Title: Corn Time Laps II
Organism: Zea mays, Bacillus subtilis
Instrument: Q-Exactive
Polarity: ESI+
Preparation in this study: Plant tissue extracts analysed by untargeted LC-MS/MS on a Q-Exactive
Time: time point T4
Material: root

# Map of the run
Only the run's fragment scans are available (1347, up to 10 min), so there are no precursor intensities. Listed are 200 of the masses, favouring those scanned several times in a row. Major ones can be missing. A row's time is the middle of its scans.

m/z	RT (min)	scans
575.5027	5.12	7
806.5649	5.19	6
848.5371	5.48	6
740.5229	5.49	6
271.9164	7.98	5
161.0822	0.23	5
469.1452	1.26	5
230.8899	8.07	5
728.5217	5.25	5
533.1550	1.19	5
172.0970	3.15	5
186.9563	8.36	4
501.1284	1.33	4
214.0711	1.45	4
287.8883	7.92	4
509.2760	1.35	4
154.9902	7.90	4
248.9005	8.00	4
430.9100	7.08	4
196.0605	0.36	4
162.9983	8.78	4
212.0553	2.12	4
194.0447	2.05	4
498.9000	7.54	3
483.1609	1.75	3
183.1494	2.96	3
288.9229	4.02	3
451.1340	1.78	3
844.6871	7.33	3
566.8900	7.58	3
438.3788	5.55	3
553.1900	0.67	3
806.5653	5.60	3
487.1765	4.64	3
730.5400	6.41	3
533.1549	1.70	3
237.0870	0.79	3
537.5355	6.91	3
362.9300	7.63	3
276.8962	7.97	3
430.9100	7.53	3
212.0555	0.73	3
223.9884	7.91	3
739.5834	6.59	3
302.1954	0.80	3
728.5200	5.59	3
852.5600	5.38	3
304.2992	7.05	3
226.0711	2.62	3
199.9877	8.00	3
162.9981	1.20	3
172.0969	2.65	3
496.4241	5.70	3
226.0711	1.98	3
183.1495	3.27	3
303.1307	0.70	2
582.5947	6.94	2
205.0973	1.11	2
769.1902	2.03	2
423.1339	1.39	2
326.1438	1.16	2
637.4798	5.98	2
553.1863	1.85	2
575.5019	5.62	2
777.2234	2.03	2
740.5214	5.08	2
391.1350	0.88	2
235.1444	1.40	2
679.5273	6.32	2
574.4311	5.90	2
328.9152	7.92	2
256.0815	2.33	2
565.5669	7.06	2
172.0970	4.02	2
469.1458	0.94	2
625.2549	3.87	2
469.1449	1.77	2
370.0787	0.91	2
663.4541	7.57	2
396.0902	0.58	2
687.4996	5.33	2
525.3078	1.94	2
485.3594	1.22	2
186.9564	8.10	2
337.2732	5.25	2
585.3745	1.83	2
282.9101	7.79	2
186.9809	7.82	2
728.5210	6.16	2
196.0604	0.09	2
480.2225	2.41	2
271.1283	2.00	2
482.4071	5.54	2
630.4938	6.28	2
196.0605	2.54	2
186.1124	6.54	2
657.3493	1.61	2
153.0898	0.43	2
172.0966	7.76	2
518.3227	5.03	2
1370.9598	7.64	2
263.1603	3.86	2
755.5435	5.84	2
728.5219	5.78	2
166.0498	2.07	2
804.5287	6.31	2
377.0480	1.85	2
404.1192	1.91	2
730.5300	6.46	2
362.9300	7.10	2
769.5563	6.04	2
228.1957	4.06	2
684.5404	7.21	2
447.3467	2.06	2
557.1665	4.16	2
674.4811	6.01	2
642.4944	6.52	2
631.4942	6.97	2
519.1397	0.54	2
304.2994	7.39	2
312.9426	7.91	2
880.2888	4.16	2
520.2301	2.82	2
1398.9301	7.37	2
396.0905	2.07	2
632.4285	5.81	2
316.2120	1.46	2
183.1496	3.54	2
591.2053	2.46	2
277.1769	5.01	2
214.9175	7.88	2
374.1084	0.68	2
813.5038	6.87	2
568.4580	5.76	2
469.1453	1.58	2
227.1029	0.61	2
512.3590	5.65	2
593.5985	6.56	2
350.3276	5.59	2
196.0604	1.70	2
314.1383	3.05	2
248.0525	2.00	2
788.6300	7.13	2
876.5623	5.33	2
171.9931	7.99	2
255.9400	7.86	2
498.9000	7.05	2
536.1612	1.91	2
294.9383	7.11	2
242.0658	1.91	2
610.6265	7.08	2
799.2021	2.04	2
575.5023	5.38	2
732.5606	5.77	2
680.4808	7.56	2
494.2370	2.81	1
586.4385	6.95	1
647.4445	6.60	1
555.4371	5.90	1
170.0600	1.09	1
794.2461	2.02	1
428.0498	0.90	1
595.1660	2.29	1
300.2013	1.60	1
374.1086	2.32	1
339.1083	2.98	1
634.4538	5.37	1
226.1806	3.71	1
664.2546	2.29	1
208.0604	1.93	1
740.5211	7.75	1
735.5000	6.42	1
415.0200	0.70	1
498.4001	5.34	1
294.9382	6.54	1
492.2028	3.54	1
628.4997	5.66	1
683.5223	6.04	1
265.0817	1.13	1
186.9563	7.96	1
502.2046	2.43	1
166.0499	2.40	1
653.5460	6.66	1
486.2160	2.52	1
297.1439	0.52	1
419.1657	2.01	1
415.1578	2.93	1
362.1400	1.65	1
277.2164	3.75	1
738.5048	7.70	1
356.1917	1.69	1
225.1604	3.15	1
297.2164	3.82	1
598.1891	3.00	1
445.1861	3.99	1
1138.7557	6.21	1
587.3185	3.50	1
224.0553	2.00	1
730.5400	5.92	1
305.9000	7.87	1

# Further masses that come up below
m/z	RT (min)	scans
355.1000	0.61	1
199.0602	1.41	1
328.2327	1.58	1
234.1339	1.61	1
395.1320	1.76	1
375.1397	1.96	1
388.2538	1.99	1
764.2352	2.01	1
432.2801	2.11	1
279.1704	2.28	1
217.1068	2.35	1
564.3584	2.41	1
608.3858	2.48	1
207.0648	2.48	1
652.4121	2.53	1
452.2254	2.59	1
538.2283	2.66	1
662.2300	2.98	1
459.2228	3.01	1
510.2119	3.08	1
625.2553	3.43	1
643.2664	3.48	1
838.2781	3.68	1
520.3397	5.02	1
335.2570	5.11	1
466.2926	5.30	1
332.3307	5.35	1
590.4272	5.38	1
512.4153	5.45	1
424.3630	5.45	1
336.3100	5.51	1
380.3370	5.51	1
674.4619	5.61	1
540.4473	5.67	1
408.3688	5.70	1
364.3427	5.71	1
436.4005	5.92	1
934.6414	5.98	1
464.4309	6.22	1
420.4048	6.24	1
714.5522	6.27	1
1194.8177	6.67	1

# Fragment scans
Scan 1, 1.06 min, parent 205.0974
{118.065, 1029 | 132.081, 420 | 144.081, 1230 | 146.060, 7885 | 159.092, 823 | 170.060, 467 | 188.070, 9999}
[M+H]+, C11H12N2O2, NC(Cc1c[nH]c2ccccc12)C(=O)O, Tryptophan [level 2] The spectrum does not separate it from O=C(O)CNCc1c[nH]c2ccccc12. Class: Organoheterocyclic compounds > Indoles and derivatives.
Peak assignments: m/z 118.065 C8H8N+ (C3H5NO2 lost); m/z 132.081 C9H10N+ (C2H3NO2 lost); m/z 144.081 C10H10N+ (CH3NO2 lost); m/z 146.060 C9H8NO+ (C2H5NO lost); m/z 159.092 C10H11N2+ (CH2O2 lost); m/z 170.060 C11H8NO+ (H2O + NH3 lost); m/z 188.070 C11H10NO2+ (NH3 lost)

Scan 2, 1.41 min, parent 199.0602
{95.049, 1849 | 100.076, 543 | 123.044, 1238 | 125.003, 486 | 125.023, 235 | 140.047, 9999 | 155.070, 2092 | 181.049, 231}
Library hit: Syringic acid; C9H10O5; [M+H]+; COc1cc(C(=O)O)cc(OC)c1O. Belongs to Benzene and substituted derivatives.
Peak assignments: m/z 95.049 C6H7O+; m/z 123.044 C7H7O2+ (C2H4O3 lost); m/z 125.023 C6H5O3+ (C3H6O2 lost); m/z 140.047 C7H8O3+•; m/z 155.070 C8H11O3+ (CO2 lost); m/z 181.049 C9H9O4+ (H2O lost)

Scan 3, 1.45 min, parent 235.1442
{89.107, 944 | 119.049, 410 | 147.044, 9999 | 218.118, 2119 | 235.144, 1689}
Tentative: Coumaroyl putrescin (C13H18N2O2, [M+H]+), C(N)CCCNC(=O)C=Cc1ccc(O)cc1, or a close isomer. Class: Phenylpropanoids and polyketides / Cinnamic acids and derivatives.
Peak assignments: m/z 89.107 C4H13N2+; m/z 119.049 C8H7O+; m/z 147.044 C9H7O2+ (C4H12N2 lost); m/z 218.118 C13H16NO2+ (NH3 lost); m/z 235.144 precursor

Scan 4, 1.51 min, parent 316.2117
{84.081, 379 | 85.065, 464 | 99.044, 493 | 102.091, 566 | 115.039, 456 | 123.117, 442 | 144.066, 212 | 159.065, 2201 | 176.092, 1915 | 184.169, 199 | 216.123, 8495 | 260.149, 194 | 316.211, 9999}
[M+H]+ of C16H29NO5; best candidate, uncertain: COC(=O)CCC(=O)OCCN1C(C)(C)CC(O)CC1(C)C. Confidence 0.66.
Peak assignments: m/z 84.081 C5H10N+; m/z 85.065 C5H9O+; m/z 99.044 C5H7O2+; m/z 102.091 C5H12NO+; m/z 115.039 C5H7O3+; m/z 123.117 C9H15+; m/z 159.065 C7H11O4+; m/z 176.092 C7H14NO4+; m/z 216.123 C10H18NO4+; m/z 316.211 precursor
Ranked candidates for C16H29NO5 [M+H]+: COC(=O)CCC(=O)OCCN1C(C)(C)CC(O)CC1(C)C: 66%; C=C(CC(=O)OC)OOCCN1C(C)(C)CC(O)CC1(C)C: 6%; COC(=O)CCC(=O)OCCN1C(C)(C)CCC(O)C1(C)C: 3%; none of these: 25%

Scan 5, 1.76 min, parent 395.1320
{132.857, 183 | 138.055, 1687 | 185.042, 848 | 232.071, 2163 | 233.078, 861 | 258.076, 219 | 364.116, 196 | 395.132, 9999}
[M+Na]+ of C17H24O9; probably Syringin, COc1cc(C=CCO)cc(OC)c1OC1OC(CO)C(O)C(O)C1O or a near isomer. Confidence 0.87. Likely class: Organooxygen compounds.
Peak assignments: m/z 185.042 C6H10NaO5+; m/z 232.071 C11H13NaO4+•; m/z 233.078 C11H14NaO4+; m/z 395.132 precursor

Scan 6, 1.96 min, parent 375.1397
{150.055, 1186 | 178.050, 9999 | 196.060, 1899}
Tentatively HMBOA + O-Hex, COc1ccc2c(c1)OC(OC1OC(CO)C(O)C(O)C1O)C(=O)N2 or a related isomer (C15H19NO9, [M+NH4]+). Confidence 0.70.
Peak assignments: m/z 150.055 C8H8NO2+; m/z 178.050 C9H8NO3+; m/z 196.060 C9H10NO4+

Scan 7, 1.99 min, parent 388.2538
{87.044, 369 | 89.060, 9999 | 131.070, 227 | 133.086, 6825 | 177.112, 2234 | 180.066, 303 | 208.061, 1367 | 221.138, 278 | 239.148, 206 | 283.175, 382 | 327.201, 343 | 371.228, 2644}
C16H34O9, seen as [M+NH4]+; assigned to Octaethylene glycol, OCCOCCOCCOCCOCCOCCOCCOCCO. Confidence 0.90. Likely class: Organooxygen compounds.
Peak assignments: m/z 89.060 C4H9O2+; m/z 133.086 C6H13O3+; m/z 177.112 C8H17O4+; m/z 371.228 C16H35O9+ (NH3 lost)
Ranked candidates for C16H34O9 [M+NH4]+: Octaethylene glycol, OCCOCCOCCOCCOCCOCCOCCOCCO: 90%; none of these: 10%

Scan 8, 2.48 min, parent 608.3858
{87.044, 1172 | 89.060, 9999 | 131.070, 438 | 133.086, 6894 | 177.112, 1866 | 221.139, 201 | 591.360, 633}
[M+NH4]+ of C26H54O14. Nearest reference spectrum HO-PEG13-OH, OCCOCCOCCOCCOCCOCCOCCOCCOCCOCCOCCOCCOCCO; the fit is partial, so an isomer is as likely.
Peak assignments: m/z 87.044 C4H7O2+; m/z 89.060 C4H9O2+; m/z 133.086 C6H13O3+; m/z 177.112 C8H17O4+; m/z 221.139 C10H21O5+

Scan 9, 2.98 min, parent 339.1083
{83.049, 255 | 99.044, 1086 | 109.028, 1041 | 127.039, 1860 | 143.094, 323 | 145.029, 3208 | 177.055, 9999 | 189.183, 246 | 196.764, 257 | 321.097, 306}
Tentatively HY-N2723, COc1cc(C=CC(=O)OCC2OC(O)C(O)C(O)C2O)ccc1O or a related isomer (C16H20O9, [M+H-H2O]+). Confidence 0.50. Likely class: Cinnamic acids and derivatives.
Peak assignments: m/z 99.044 C5H7O2+; m/z 109.028 C6H5O2+; m/z 127.039 C6H7O3+; m/z 145.029 C9H5O2+; m/z 177.055 C10H9O3+
Ranked candidates for C16H20O9 [M+H-H2O]+: HY-N2723, COc1cc(C=CC(=O)OCC2OC(O)C(O)C(O)C2O)ccc1O: 19%; Feruloyl Hexoside, COc1cc(C=CC(=O)OC2OC(CO)C(O)C(O)C2O)ccc1O: 14%; none of these: 67%

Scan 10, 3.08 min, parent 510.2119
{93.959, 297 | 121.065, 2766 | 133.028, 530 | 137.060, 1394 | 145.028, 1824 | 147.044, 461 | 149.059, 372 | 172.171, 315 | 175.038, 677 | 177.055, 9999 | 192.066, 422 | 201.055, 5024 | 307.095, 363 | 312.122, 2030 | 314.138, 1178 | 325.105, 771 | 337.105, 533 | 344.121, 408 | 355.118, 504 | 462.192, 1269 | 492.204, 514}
Likely Erythro-canabisine H, COc1cc(C(O)C(CO)Oc2ccc(C=CC(=O)NCCc3ccc(O)cc3)cc2OC)ccc1O (C28H31NO8, [M+H]+). Confidence 0.75. Likely class: Lignan glycosides.
Peak assignments: m/z 121.065 C8H9O+; m/z 133.028 C8H5O2+; m/z 137.060 C8H9O2+; m/z 145.028 C9H5O2+; m/z 147.044 C9H7O2+ coumaroyl acylium; m/z 175.038 C10H7O3+; m/z 177.055 C10H9O3+ feruloyl acylium; m/z 192.066 C10H10NO3+; m/z 201.055 C12H9O3+; m/z 312.122 C18H18NO4+; m/z 314.138 C18H20NO4+; m/z 325.105 C19H17O5+; m/z 355.118 C20H19O6+; m/z 462.192 C27H28NO6+ (CH4O2 lost); m/z 492.204 C28H30NO7+ (H2O lost)
Ranked candidates for C28H31NO8 [M+H]+: Erythro-canabisine H, COc1cc(C(O)C(CO)Oc2ccc(C=CC(=O)NCCc3ccc(O)cc3)cc2OC)ccc1O: 75%; none of these: 25%

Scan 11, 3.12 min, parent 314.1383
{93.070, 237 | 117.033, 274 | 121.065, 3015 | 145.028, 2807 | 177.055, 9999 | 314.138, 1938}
Level 2: feruloyltyramine | C18H19NO4 | [M+H]+ | COc1cc(C=CC(=O)NCCc2ccc(O)cc2)ccc1O. (Phenols).
Peak assignments: m/z 93.070 C7H9+; m/z 117.033 C8H5O+; m/z 121.065 C8H9O+; m/z 145.028 C9H5O2+; m/z 177.055 C10H9O3+ feruloyl acylium; m/z 314.138 precursor

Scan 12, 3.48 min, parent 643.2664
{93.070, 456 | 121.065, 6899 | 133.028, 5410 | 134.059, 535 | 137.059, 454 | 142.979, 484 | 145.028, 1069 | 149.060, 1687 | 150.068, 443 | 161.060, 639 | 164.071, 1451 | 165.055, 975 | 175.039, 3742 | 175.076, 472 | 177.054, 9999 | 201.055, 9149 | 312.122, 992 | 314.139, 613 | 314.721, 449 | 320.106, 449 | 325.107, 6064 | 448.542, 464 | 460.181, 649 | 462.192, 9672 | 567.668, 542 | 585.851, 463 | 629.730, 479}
[M+H]+ of C36H38N2O9; best candidate, uncertain: Cannabisin E, COc1cc(C(O)C(Oc2ccc(C=CC(=O)NCCc3ccc(O)cc3)cc2OC)C(=O)NCCc2ccc(O)cc2)ccc1O. Confidence 0.60.
Peak assignments: m/z 93.070 C7H9+; m/z 121.065 C8H9O+; m/z 133.028 C8H5O2+; m/z 134.059 C8H8NO+; m/z 137.059 C8H9O2+; m/z 145.028 C9H5O2+; m/z 149.060 C9H9O2+; m/z 161.060 C10H9O2+; m/z 164.071 C9H10NO2+; m/z 165.055 C9H9O3+; m/z 175.039 C10H7O3+; m/z 175.076 C11H11O2+; m/z 177.054 C10H9O3+; m/z 201.055 C12H9O3+; m/z 312.122 C18H18NO4+; m/z 314.139 C18H20NO4+; m/z 320.106 C23H14NO+; m/z 325.107 C19H17O5+; m/z 462.192 C27H28NO6+
Ranked candidates for C36H38N2O9 [M+H]+: Cannabisin E, COc1cc(C(O)C(Oc2ccc(C=CC(=O)NCCc3ccc(O)cc3)cc2OC)C(=O)NCCc2ccc(O)cc2)ccc1O: 60%; COc1cc(C=CC(=O)NCCc2ccc(O)cc2)cc(OC(C(=O)NCCc2ccc(O)cc2)C(O)c2ccc(O)c(OC)c2)c1: 11%; none of these: 29%

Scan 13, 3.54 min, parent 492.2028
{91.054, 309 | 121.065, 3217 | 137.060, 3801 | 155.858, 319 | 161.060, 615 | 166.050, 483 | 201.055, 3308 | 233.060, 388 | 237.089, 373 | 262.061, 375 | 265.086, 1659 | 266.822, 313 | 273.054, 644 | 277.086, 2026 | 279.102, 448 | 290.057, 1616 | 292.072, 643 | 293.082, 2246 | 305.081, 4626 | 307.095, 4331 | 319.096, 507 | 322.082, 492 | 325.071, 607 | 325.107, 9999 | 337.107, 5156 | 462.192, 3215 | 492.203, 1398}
[M+H]+ of C28H29NO7; best candidate, uncertain: COc1cc(C2Oc3c(OC)cc(C=CC(=O)NCCc4ccc(O)cc4)cc3C2CO)ccc1O. Confidence 0.55. Likely class: 2-arylbenzofuran flavonoids.
Peak assignments: m/z 121.065 C8H9O+; m/z 137.060 C8H9O2+; m/z 161.060 C10H9O2+; m/z 166.050 C8H8NO3+; m/z 201.055 C12H9O3+; m/z 265.086 C17H13O3+; m/z 277.086 C18H13O3+; m/z 279.102 C18H15O3+; m/z 290.057 C18H10O4+•; m/z 293.082 C18H13O4+; m/z 305.081 C19H13O4+; m/z 307.095 C19H15O4+; m/z 319.096 C20H15O4+; m/z 325.071 C18H13O6+; m/z 325.107 C19H17O5+; m/z 337.107 C20H17O5+; m/z 462.192 C27H28NO6+ (CH2O lost); m/z 492.203 precursor
Ranked candidates for C28H29NO7 [M+H]+: COc1cc(C2Oc3c(OC)cc(C=CC(=O)NCCc4ccc(O)cc4)cc3C2CO)ccc1O: 55%; none of these: 45%

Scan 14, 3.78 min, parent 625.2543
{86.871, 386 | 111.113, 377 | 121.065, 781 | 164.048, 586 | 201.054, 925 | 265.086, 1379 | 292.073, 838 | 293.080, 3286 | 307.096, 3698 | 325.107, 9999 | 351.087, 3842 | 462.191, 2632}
C36H36N2O8, [M+H]+: Grossamide or its isomer or an isomer (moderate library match). C(CNC(=O)C1c2cc(C=CC(=O)NCCc3ccc(O)cc3)cc(OC)c2OC1c1ccc(O)c(OC)c1)c1ccc(O)cc1. Compound class: 2-arylbenzofuran flavonoids.
Peak assignments: m/z 121.065 C8H9O+; m/z 201.054 C12H9O3+; m/z 265.086 C17H13O3+; m/z 307.096 C19H15O4+; m/z 325.107 C19H17O5+; m/z 351.087 C20H15O6+; m/z 462.191 C27H28NO6+

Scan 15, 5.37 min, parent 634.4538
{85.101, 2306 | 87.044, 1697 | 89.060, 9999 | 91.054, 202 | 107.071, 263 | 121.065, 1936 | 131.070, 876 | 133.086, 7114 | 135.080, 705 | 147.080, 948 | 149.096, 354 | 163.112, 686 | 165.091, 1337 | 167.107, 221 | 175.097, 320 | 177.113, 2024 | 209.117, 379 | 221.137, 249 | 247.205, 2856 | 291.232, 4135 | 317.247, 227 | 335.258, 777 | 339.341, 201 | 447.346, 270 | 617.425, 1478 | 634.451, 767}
[M+NH4]+, C33H60O10, CCCCCCCCCc1ccc(OCCOCCOCCOCCOCCOCCOCCOCCOCCO)cc1, Nonoxynol-9 [level 2]. Belongs to Benzenoids / Phenol ethers.
Peak assignments: m/z 85.101 C6H13+; m/z 87.044 C4H7O2+; m/z 89.060 C4H9O2+; m/z 91.054 C7H7+ benzyl/tropylium; m/z 107.071 C4H11O3+; m/z 121.065 C8H9O+; m/z 131.070 C6H11O3+; m/z 133.086 C6H13O3+; m/z 135.080 C9H11O+; m/z 147.080 C10H11O+; m/z 149.096 C10H13O+; m/z 163.112 C11H15O+; m/z 165.091 C10H13O2+; m/z 175.097 C8H15O4+; m/z 177.113 C8H17O4+; m/z 209.117 C12H17O3+; m/z 221.137 C10H21O5+; m/z 247.205 C17H27O+; m/z 291.232 C19H31O2+; m/z 335.258 C21H35O3+; m/z 617.425 C33H61O10+ (NH3 lost); m/z 634.451 precursor

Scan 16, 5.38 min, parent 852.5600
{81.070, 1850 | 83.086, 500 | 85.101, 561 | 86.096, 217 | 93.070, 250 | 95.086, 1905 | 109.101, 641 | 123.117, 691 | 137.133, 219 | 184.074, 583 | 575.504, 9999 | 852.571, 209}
[M+NH4]+ of PI 34:2, C43H79O13P (rule-based lipid annotation).
Peak assignments: m/z 81.070 C6H9+; m/z 83.086 C6H11+; m/z 85.101 C6H13+; m/z 95.086 C7H11+; m/z 109.101 C8H13+; m/z 123.117 C9H15+; m/z 575.504 C37H67O4+

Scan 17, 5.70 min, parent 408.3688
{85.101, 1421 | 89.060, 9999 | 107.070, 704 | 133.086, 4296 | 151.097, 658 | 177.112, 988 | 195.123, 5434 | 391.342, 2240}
Tentatively 2-[2-[2-(2-tetradecoxyethoxy)ethoxy]ethoxy]ethanol, CCCCCCCCCCCCCCOCCOCCOCCOCCO or a related isomer (C22H46O5, [M+NH4]+). Confidence 0.69. Likely class: Organooxygen compounds.
Peak assignments: m/z 85.101 C6H13+; m/z 107.070 C4H11O3+; m/z 151.097 C6H15O4+; m/z 195.123 C8H19O5+; m/z 391.342 C22H47O5+ (NH3 lost)

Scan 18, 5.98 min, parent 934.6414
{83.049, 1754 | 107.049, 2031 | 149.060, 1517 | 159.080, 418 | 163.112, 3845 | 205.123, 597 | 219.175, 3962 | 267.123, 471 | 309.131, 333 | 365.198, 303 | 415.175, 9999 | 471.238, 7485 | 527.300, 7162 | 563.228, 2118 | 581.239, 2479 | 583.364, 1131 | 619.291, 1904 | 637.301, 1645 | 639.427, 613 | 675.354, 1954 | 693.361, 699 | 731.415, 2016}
Likely CC(C)(C)c1cc(CCC(=O)OCC(CO)(COC(=O)CCc2cc(C(C)(C)C)c(O)c(C(C)(C)C)c2)COC(=O)CCc2cc(C(C)(C)C)c(O)c(C(C)(C)C)c2)cc(C(C)(C)C)c1O (C56H84O10, [M+NH4]+). Confidence 0.75.
Peak assignments: m/z 83.049 C5H7O+; m/z 107.049 C7H7O+ hydroxybenzyl; m/z 149.060 C9H9O2+; m/z 159.080 C11H11O+; m/z 163.112 C11H15O+; m/z 205.123 C13H17O2+; m/z 219.175 C15H23O+; m/z 267.123 C14H19O5+; m/z 415.175 C23H27O7+; m/z 471.238 C27H35O7+; m/z 527.300 C31H43O7+; m/z 581.239 C32H37O10+; m/z 583.364 C35H51O7+; m/z 637.301 C36H45O10+; m/z 639.427 C39H59O7+; m/z 693.361 C40H53O10+
Ranked candidates for C56H84O10 [M+NH4]+: CC(C)(C)c1cc(CCC(=O)OCC(CO)(COC(=O)CCc2cc(C(C)(C)C)c(O)c(C(C)(C)C)c2)COC(=O)CCc2cc(C(C)(C)C)c(O)c(C(C)(C)C)c2)cc(C(C)(C)C)c1O: 75%; none of these: 25%

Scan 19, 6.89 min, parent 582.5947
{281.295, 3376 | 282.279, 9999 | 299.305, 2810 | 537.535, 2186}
Tentatively N-[2-(hexadecanoylamino)ethyl]octadecanamide, CCCCCCCCCCCCCCCCCC(=O)NCCNC(=O)CCCCCCCCCCCCCCC or a related isomer (C36H72N2O2, [M+NH4]+). Confidence 0.65.
Peak assignments: m/z 281.295 C18H37N2+; m/z 282.279 C18H36NO+; m/z 299.305 C18H39N2O+; m/z 537.535 C34H69N2O2+ (C2H7N lost)

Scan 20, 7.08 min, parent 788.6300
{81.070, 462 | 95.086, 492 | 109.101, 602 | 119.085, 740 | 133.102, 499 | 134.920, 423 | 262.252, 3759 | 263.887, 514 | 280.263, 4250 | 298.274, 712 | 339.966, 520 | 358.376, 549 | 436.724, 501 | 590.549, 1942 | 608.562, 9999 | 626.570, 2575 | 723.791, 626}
A weak lead: HexCer 38:1;O4, C44H85NO10, [M+H]+. Confidence 0.53.
Peak assignments: m/z 81.070 C6H9+; m/z 95.086 C7H11+; m/z 109.101 C8H13+; m/z 119.085 C9H11+; m/z 133.102 C10H13+; m/z 262.252 C18H32N+; m/z 280.263 C18H34NO+; m/z 298.274 C18H36NO2+; m/z 590.549 C38H72NO3+; m/z 608.562 C38H74NO4+; m/z 626.570 C38H76NO5+

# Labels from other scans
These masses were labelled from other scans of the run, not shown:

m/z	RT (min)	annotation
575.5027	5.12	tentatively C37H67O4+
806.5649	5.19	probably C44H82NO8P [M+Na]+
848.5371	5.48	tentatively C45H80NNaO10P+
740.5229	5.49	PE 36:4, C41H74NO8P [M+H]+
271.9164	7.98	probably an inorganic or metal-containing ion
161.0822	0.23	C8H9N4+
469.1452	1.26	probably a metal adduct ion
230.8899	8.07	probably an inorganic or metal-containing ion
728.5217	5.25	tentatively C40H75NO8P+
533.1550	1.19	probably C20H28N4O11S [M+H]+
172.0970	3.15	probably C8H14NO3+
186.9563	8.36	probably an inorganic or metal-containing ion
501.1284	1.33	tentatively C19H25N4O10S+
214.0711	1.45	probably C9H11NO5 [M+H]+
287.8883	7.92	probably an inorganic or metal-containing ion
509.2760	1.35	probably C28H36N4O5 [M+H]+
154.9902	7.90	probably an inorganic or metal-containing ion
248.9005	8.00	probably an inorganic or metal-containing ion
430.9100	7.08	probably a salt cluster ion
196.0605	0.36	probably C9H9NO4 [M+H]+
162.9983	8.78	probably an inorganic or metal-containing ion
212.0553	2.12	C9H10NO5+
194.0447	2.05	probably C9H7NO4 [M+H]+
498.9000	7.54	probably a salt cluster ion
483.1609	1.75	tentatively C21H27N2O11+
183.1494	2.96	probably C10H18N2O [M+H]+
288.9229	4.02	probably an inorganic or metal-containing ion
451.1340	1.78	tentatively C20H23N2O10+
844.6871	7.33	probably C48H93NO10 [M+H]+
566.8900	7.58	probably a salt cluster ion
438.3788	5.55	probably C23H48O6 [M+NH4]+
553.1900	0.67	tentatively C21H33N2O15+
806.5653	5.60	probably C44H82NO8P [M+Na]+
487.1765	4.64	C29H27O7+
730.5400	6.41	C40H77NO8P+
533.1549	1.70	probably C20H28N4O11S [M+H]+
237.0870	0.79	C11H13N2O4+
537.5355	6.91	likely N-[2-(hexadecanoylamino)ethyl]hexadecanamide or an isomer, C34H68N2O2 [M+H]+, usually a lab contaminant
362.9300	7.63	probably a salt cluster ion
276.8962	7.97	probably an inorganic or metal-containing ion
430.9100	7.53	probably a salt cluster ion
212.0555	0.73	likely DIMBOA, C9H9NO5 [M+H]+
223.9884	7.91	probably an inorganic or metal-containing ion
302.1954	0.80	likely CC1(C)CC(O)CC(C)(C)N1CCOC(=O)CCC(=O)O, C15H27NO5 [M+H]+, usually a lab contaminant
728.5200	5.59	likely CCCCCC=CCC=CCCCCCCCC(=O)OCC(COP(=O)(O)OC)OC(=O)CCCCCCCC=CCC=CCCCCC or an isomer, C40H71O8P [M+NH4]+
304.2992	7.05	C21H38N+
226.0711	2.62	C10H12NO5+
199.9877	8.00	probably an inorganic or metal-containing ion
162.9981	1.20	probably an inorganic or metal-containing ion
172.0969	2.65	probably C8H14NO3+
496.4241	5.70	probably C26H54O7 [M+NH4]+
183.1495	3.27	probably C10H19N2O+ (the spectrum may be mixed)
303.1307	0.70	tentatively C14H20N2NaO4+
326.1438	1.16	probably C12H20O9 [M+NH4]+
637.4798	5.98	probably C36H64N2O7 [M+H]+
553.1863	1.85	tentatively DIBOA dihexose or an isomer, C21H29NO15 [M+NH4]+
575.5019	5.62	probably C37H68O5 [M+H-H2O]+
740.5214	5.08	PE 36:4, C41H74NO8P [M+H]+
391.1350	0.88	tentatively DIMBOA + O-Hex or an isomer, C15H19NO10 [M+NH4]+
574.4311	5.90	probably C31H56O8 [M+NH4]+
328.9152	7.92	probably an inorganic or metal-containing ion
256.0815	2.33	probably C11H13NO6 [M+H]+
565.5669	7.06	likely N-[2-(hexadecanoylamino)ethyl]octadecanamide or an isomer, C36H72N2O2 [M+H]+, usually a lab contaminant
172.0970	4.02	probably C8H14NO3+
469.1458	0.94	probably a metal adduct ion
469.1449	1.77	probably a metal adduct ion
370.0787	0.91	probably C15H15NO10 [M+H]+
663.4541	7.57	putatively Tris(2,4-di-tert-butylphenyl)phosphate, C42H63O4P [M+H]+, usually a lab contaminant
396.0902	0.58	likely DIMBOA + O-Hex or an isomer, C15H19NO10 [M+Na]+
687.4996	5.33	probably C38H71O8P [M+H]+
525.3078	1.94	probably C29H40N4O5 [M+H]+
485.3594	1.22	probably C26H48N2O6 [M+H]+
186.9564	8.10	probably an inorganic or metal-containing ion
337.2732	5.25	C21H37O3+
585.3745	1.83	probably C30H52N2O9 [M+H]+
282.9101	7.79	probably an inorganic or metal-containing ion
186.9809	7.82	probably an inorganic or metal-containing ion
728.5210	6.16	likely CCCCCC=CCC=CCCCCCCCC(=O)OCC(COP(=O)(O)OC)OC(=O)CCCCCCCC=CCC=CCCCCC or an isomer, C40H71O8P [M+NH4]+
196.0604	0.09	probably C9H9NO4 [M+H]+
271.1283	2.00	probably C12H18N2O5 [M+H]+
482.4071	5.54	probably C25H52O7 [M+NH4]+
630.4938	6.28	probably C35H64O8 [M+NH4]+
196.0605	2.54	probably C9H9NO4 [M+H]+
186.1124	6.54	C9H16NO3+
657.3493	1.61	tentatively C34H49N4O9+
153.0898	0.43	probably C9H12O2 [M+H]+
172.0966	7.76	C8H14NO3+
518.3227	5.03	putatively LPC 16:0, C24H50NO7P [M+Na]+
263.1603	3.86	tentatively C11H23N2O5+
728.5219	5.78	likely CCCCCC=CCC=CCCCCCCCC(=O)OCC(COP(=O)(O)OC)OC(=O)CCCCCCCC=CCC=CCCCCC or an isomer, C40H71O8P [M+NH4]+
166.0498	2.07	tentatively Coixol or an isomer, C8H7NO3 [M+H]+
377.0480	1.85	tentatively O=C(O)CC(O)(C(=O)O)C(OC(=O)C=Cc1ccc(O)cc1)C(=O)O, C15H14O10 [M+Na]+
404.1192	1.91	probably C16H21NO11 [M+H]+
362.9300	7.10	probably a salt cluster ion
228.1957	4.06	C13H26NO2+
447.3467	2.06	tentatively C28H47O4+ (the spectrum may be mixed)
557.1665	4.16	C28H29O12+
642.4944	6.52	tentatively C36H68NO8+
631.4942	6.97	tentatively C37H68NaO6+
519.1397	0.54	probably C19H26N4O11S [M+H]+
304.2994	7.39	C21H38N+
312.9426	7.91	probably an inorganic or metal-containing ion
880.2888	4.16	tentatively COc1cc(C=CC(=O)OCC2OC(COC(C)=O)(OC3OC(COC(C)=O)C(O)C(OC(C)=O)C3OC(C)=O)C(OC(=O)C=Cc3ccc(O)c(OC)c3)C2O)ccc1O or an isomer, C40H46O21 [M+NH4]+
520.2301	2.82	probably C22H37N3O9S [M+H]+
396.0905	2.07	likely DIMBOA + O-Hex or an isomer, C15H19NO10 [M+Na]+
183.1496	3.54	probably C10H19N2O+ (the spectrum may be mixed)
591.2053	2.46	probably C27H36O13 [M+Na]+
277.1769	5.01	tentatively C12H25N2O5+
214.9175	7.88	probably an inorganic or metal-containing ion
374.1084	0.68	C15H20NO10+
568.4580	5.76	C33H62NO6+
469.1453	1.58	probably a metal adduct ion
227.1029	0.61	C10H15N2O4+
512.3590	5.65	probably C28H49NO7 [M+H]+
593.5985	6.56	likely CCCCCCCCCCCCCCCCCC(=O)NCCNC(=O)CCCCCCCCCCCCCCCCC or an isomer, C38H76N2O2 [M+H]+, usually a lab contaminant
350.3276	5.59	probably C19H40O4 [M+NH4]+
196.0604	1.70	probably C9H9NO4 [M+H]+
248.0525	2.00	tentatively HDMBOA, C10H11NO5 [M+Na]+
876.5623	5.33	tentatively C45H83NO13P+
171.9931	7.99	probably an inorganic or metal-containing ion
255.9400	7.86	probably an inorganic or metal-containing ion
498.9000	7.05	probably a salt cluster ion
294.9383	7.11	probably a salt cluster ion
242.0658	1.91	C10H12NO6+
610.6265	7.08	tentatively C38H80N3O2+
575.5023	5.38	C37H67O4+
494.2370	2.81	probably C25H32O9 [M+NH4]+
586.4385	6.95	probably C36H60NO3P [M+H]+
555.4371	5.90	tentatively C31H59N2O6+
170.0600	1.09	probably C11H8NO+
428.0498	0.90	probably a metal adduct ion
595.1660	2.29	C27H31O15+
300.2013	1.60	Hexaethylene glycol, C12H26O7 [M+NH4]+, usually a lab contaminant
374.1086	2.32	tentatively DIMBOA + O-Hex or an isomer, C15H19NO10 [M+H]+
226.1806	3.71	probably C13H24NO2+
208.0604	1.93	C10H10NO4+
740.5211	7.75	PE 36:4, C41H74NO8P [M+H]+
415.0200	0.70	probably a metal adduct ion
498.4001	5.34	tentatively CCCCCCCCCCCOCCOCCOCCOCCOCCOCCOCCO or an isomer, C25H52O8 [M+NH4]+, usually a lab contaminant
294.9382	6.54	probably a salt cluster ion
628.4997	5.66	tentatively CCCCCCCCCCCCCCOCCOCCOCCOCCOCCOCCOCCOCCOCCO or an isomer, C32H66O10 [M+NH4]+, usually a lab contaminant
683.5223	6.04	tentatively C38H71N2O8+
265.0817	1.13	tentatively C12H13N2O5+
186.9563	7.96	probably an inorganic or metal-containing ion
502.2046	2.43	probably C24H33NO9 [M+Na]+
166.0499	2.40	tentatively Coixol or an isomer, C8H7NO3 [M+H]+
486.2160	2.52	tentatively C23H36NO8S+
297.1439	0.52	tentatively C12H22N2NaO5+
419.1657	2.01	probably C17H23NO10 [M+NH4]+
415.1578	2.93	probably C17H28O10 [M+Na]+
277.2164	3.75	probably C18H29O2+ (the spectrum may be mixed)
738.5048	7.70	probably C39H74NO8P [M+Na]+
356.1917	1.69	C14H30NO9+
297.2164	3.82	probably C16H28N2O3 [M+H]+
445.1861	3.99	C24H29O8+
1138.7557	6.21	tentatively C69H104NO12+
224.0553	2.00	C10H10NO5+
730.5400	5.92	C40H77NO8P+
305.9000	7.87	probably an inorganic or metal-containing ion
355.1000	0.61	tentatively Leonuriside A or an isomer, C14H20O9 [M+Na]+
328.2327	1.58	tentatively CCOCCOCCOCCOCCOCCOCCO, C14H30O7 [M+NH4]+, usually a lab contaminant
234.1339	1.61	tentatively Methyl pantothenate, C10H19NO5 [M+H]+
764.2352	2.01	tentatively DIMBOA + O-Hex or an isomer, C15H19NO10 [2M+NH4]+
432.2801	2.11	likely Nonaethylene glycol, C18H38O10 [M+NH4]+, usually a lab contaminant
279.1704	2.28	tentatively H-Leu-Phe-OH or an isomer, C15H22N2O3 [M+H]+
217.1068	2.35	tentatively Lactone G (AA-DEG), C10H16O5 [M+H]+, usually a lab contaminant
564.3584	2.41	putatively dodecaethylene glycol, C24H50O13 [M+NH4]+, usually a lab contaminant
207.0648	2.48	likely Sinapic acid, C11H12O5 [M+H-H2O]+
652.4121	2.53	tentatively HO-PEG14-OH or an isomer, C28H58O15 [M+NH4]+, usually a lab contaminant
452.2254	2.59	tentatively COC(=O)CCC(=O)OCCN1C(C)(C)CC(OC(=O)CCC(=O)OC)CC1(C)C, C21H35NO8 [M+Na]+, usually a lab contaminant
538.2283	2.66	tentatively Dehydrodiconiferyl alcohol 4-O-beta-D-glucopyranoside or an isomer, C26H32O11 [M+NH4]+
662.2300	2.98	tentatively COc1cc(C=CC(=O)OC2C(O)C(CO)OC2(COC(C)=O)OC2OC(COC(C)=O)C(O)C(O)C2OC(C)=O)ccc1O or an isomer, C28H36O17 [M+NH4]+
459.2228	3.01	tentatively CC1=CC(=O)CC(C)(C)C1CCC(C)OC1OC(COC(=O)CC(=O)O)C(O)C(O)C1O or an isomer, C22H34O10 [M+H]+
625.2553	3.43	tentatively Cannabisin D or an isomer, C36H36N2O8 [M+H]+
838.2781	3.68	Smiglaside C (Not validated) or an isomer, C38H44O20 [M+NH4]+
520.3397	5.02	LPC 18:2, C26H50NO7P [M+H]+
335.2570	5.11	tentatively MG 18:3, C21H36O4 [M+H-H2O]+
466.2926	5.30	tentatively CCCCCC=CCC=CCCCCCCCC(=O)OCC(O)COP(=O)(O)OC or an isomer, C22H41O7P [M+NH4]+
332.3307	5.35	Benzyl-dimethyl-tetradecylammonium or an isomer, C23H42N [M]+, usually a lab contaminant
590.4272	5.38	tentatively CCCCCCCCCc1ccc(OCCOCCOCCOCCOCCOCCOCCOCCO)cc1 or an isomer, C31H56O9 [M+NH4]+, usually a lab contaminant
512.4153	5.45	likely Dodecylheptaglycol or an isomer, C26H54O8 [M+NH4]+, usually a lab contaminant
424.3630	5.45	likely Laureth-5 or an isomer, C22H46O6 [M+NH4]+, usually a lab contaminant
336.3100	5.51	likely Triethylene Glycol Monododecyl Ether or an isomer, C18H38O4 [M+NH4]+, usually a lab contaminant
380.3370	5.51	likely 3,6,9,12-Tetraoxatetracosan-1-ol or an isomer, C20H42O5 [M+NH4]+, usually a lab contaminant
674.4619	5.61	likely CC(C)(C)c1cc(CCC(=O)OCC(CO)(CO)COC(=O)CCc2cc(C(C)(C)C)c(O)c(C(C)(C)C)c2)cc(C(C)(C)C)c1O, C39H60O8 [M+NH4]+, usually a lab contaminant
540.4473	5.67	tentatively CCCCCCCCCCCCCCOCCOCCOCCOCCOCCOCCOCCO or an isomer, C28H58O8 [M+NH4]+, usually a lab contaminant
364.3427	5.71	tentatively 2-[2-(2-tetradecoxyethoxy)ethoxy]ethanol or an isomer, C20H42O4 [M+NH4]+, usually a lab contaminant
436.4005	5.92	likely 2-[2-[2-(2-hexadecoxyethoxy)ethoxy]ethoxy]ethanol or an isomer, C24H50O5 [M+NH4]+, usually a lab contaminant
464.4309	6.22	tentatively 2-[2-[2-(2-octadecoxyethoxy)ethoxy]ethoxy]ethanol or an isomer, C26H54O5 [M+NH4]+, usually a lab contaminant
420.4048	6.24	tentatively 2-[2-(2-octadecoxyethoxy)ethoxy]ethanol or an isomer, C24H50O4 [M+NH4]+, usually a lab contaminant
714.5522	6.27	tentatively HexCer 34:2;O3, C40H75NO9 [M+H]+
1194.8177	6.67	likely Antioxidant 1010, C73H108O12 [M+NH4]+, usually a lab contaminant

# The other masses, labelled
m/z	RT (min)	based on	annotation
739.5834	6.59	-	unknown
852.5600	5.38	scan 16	PI 34:2, C43H79O13P [M+NH4]+
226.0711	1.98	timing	probably [M+H]+ of the molecule that gives 248.0525 (tentatively HDMBOA)
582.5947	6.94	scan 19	tentatively N-[2-(hexadecanoylamino)ethyl]octadecanamide or an isomer, C36H72N2O2 [M+NH4]+, usually a lab contaminant
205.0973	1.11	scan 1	putatively Tryptophan or an isomer, C11H12N2O2 [M+H]+
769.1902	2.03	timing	probably [2M+Na]+ of the molecule that gives 396.0905 (likely DIMBOA + O-Hex or an isomer)
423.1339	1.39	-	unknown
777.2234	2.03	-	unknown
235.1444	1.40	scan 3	tentatively Coumaroyl putrescin or an isomer, C13H18N2O2 [M+H]+
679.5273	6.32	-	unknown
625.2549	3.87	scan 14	tentatively Grossamide or its isomer, C36H36N2O8 [M+H]+
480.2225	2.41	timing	probably [M+H]+ of the molecule that gives 502.2046 (C24H33NO9)
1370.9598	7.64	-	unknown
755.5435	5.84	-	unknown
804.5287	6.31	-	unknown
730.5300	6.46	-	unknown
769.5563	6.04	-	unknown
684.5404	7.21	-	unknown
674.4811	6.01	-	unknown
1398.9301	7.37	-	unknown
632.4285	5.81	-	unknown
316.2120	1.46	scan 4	tentatively COC(=O)CCC(=O)OCCN1C(C)(C)CC(O)CC1(C)C, C16H29NO5 [M+H]+, usually a lab contaminant
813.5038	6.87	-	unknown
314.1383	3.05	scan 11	putatively feruloyltyramine, C18H19NO4 [M+H]+
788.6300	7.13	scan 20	tentatively HexCer 38:1;O4, C44H85NO10 [M+H]+
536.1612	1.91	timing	probably [M+H]+ of the molecule that gives 553.1863 (tentatively DIBOA dihexose or an isomer)
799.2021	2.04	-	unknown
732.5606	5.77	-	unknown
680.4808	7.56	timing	probably [M+NH4]+ of the molecule that gives 663.4541 (putatively Tris(2,4-di-tert-butylphenyl)phosphate), usually a lab contaminant
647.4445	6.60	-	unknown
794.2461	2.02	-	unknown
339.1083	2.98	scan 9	tentatively HY-N2723 or an isomer, C16H20O9 [M+H-H2O]+
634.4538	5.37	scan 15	putatively Nonoxynol-9, C33H60O10 [M+NH4]+, usually a lab contaminant
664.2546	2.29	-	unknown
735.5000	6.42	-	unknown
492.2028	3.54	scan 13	tentatively COc1cc(C2Oc3c(OC)cc(C=CC(=O)NCCc4ccc(O)cc4)cc3C2CO)ccc1O, C28H29NO7 [M+H]+
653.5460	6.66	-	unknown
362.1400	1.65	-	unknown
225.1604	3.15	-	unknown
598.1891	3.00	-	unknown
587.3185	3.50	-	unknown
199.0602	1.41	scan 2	putatively Syringic acid, C9H10O5 [M+H]+
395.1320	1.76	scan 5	likely Syringin or an isomer, C17H24O9 [M+Na]+
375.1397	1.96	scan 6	tentatively HMBOA + O-Hex or an isomer, C15H19NO9 [M+NH4]+
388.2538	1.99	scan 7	Octaethylene glycol, C16H34O9 [M+NH4]+, usually a lab contaminant
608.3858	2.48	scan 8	tentatively HO-PEG13-OH or an isomer, C26H54O14 [M+NH4]+, usually a lab contaminant
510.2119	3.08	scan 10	likely Erythro-canabisine H, C28H31NO8 [M+H]+
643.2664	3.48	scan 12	tentatively Cannabisin E, C36H38N2O9 [M+H]+
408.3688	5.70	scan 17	tentatively 2-[2-[2-(2-tetradecoxyethoxy)ethoxy]ethoxy]ethanol or an isomer, C22H46O5 [M+NH4]+, usually a lab contaminant
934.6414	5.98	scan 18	likely CC(C)(C)c1cc(CCC(=O)OCC(CO)(COC(=O)CCc2cc(C(C)(C)C)c(O)c(C(C)(C)C)c2)COC(=O)CCc2cc(C(C)(C)C)c(O)c(C(C)(C)C)c2)cc(C(C)(C)C)c1O, C56H84O10 [M+NH4]+, usually a lab contaminant

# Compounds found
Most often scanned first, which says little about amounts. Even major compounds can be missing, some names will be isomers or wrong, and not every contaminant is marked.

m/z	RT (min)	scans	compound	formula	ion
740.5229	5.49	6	PE 36:4	C41H74NO8P	[M+H]+
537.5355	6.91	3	likely N-[2-(hexadecanoylamino)ethyl]hexadecanamide or an isomer, usually a lab contaminant	C34H68N2O2	[M+H]+
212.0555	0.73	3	likely DIMBOA	C9H9NO5	[M+H]+
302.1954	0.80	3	likely CC1(C)CC(O)CC(C)(C)N1CCOC(=O)CCC(=O)O, usually a lab contaminant	C15H27NO5	[M+H]+
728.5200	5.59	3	likely CCCCCC=CCC=CCCCCCCCC(=O)OCC(COP(=O)(O)OC)OC(=O)CCCCCCCC=CCC=CCCCCC or an isomer	C40H71O8P	[M+NH4]+
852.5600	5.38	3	PI 34:2	C43H79O13P	[M+NH4]+
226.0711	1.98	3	tentatively HDMBOA	C10H11NO5	probably [M+H]+
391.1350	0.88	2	tentatively DIMBOA + O-Hex or an isomer	C15H19NO10	[M+NH4]+
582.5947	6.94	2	tentatively N-[2-(hexadecanoylamino)ethyl]octadecanamide or an isomer, usually a lab contaminant	C36H72N2O2	[M+NH4]+
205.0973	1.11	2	putatively Tryptophan or an isomer	C11H12N2O2	[M+H]+
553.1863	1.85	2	tentatively DIBOA dihexose or an isomer	C21H29NO15	[M+NH4]+
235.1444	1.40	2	tentatively Coumaroyl putrescin or an isomer	C13H18N2O2	[M+H]+
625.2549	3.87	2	tentatively Grossamide or its isomer	C36H36N2O8	[M+H]+
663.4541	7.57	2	putatively Tris(2,4-di-tert-butylphenyl)phosphate, usually a lab contaminant	C42H63O4P	[M+H]+
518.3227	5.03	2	putatively LPC 16:0	C24H50NO7P	[M+Na]+
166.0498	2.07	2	tentatively Coixol or an isomer	C8H7NO3	[M+H]+
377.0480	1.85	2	tentatively O=C(O)CC(O)(C(=O)O)C(OC(=O)C=Cc1ccc(O)cc1)C(=O)O	C15H14O10	[M+Na]+
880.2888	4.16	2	tentatively COc1cc(C=CC(=O)OCC2OC(COC(C)=O)(OC3OC(COC(C)=O)C(O)C(OC(C)=O)C3OC(C)=O)C(OC(=O)C=Cc3ccc(O)c(OC)c3)C2O)ccc1O or an isomer	C40H46O21	[M+NH4]+
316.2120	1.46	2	tentatively COC(=O)CCC(=O)OCCN1C(C)(C)CC(O)CC1(C)C, usually a lab contaminant	C16H29NO5	[M+H]+
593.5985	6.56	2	likely CCCCCCCCCCCCCCCCCC(=O)NCCNC(=O)CCCCCCCCCCCCCCCCC or an isomer, usually a lab contaminant	C38H76N2O2	[M+H]+
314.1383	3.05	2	putatively feruloyltyramine	C18H19NO4	[M+H]+
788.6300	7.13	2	tentatively HexCer 38:1;O4	C44H85NO10	[M+H]+
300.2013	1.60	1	Hexaethylene glycol, usually a lab contaminant	C12H26O7	[M+NH4]+
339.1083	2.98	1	tentatively HY-N2723 or an isomer	C16H20O9	[M+H-H2O]+
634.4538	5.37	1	putatively Nonoxynol-9, usually a lab contaminant	C33H60O10	[M+NH4]+
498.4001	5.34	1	tentatively CCCCCCCCCCCOCCOCCOCCOCCOCCOCCOCCO or an isomer, usually a lab contaminant	C25H52O8	[M+NH4]+
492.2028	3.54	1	tentatively COc1cc(C2Oc3c(OC)cc(C=CC(=O)NCCc4ccc(O)cc4)cc3C2CO)ccc1O	C28H29NO7	[M+H]+
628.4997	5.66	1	tentatively CCCCCCCCCCCCCCOCCOCCOCCOCCOCCOCCOCCOCCOCCO or an isomer, usually a lab contaminant	C32H66O10	[M+NH4]+
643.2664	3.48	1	tentatively Cannabisin E	C36H38N2O9	[M+H]+
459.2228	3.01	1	tentatively CC1=CC(=O)CC(C)(C)C1CCC(C)OC1OC(COC(=O)CC(=O)O)C(O)C(O)C1O or an isomer	C22H34O10	[M+H]+
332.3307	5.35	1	Benzyl-dimethyl-tetradecylammonium or an isomer, usually a lab contaminant	C23H42N	[M]+
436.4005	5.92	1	likely 2-[2-[2-(2-hexadecoxyethoxy)ethoxy]ethoxy]ethanol or an isomer, usually a lab contaminant	C24H50O5	[M+NH4]+
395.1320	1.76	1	likely Syringin or an isomer	C17H24O9	[M+Na]+
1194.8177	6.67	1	likely Antioxidant 1010, usually a lab contaminant	C73H108O12	[M+NH4]+
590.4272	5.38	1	tentatively CCCCCCCCCc1ccc(OCCOCCOCCOCCOCCOCCOCCOCCO)cc1 or an isomer, usually a lab contaminant	C31H56O9	[M+NH4]+
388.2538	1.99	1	Octaethylene glycol, usually a lab contaminant	C16H34O9	[M+NH4]+
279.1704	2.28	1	tentatively H-Leu-Phe-OH or an isomer	C15H22N2O3	[M+H]+
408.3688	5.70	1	tentatively 2-[2-[2-(2-tetradecoxyethoxy)ethoxy]ethoxy]ethanol or an isomer, usually a lab contaminant	C22H46O5	[M+NH4]+
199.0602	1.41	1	putatively Syringic acid	C9H10O5	[M+H]+
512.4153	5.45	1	likely Dodecylheptaglycol or an isomer, usually a lab contaminant	C26H54O8	[M+NH4]+
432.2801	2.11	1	likely Nonaethylene glycol, usually a lab contaminant	C18H38O10	[M+NH4]+
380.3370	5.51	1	likely 3,6,9,12-Tetraoxatetracosan-1-ol or an isomer, usually a lab contaminant	C20H42O5	[M+NH4]+
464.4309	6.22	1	tentatively 2-[2-[2-(2-octadecoxyethoxy)ethoxy]ethoxy]ethanol or an isomer, usually a lab contaminant	C26H54O5	[M+NH4]+
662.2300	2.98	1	tentatively COc1cc(C=CC(=O)OC2C(O)C(CO)OC2(COC(C)=O)OC2OC(COC(C)=O)C(O)C(O)C2OC(C)=O)ccc1O or an isomer	C28H36O17	[M+NH4]+
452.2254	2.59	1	tentatively COC(=O)CCC(=O)OCCN1C(C)(C)CC(OC(=O)CCC(=O)OC)CC1(C)C, usually a lab contaminant	C21H35NO8	[M+Na]+
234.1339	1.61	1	tentatively Methyl pantothenate	C10H19NO5	[M+H]+
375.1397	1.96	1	tentatively HMBOA + O-Hex or an isomer	C15H19NO9	[M+NH4]+
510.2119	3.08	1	likely Erythro-canabisine H	C28H31NO8	[M+H]+
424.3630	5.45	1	likely Laureth-5 or an isomer, usually a lab contaminant	C22H46O6	[M+NH4]+
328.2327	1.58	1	tentatively CCOCCOCCOCCOCCOCCOCCO, usually a lab contaminant	C14H30O7	[M+NH4]+
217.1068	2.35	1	tentatively Lactone G (AA-DEG), usually a lab contaminant	C10H16O5	[M+H]+
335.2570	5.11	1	tentatively MG 18:3	C21H36O4	[M+H-H2O]+
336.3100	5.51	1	likely Triethylene Glycol Monododecyl Ether or an isomer, usually a lab contaminant	C18H38O4	[M+NH4]+
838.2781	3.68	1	Smiglaside C (Not validated) or an isomer	C38H44O20	[M+NH4]+
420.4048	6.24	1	tentatively 2-[2-(2-octadecoxyethoxy)ethoxy]ethanol or an isomer, usually a lab contaminant	C24H50O4	[M+NH4]+
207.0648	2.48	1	likely Sinapic acid	C11H12O5	[M+H-H2O]+
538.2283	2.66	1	tentatively Dehydrodiconiferyl alcohol 4-O-beta-D-glucopyranoside or an isomer	C26H32O11	[M+NH4]+
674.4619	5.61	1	likely CC(C)(C)c1cc(CCC(=O)OCC(CO)(CO)COC(=O)CCc2cc(C(C)(C)C)c(O)c(C(C)(C)C)c2)cc(C(C)(C)C)c1O, usually a lab contaminant	C39H60O8	[M+NH4]+
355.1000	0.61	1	tentatively Leonuriside A or an isomer	C14H20O9	[M+Na]+
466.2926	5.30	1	tentatively CCCCCC=CCC=CCCCCCCCC(=O)OCC(O)COP(=O)(O)OC or an isomer	C22H41O7P	[M+NH4]+
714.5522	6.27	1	tentatively HexCer 34:2;O3	C40H75NO9	[M+H]+
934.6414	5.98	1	likely CC(C)(C)c1cc(CCC(=O)OCC(CO)(COC(=O)CCc2cc(C(C)(C)C)c(O)c(C(C)(C)C)c2)COC(=O)CCc2cc(C(C)(C)C)c(O)c(C(C)(C)C)c2)cc(C(C)(C)C)c1O, usually a lab contaminant	C56H84O10	[M+NH4]+
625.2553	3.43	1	tentatively Cannabisin D or an isomer	C36H36N2O8	[M+H]+
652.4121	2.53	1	tentatively HO-PEG14-OH or an isomer, usually a lab contaminant	C28H58O15	[M+NH4]+
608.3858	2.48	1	tentatively HO-PEG13-OH or an isomer, usually a lab contaminant	C26H54O14	[M+NH4]+
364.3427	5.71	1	tentatively 2-[2-(2-tetradecoxyethoxy)ethoxy]ethanol or an isomer, usually a lab contaminant	C20H42O4	[M+NH4]+
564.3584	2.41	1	putatively dodecaethylene glycol, usually a lab contaminant	C24H50O13	[M+NH4]+
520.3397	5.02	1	LPC 18:2	C26H50NO7P	[M+H]+
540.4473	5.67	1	tentatively CCCCCCCCCCCCCCOCCOCCOCCOCCOCCOCCOCCO or an isomer, usually a lab contaminant	C28H58O8	[M+NH4]+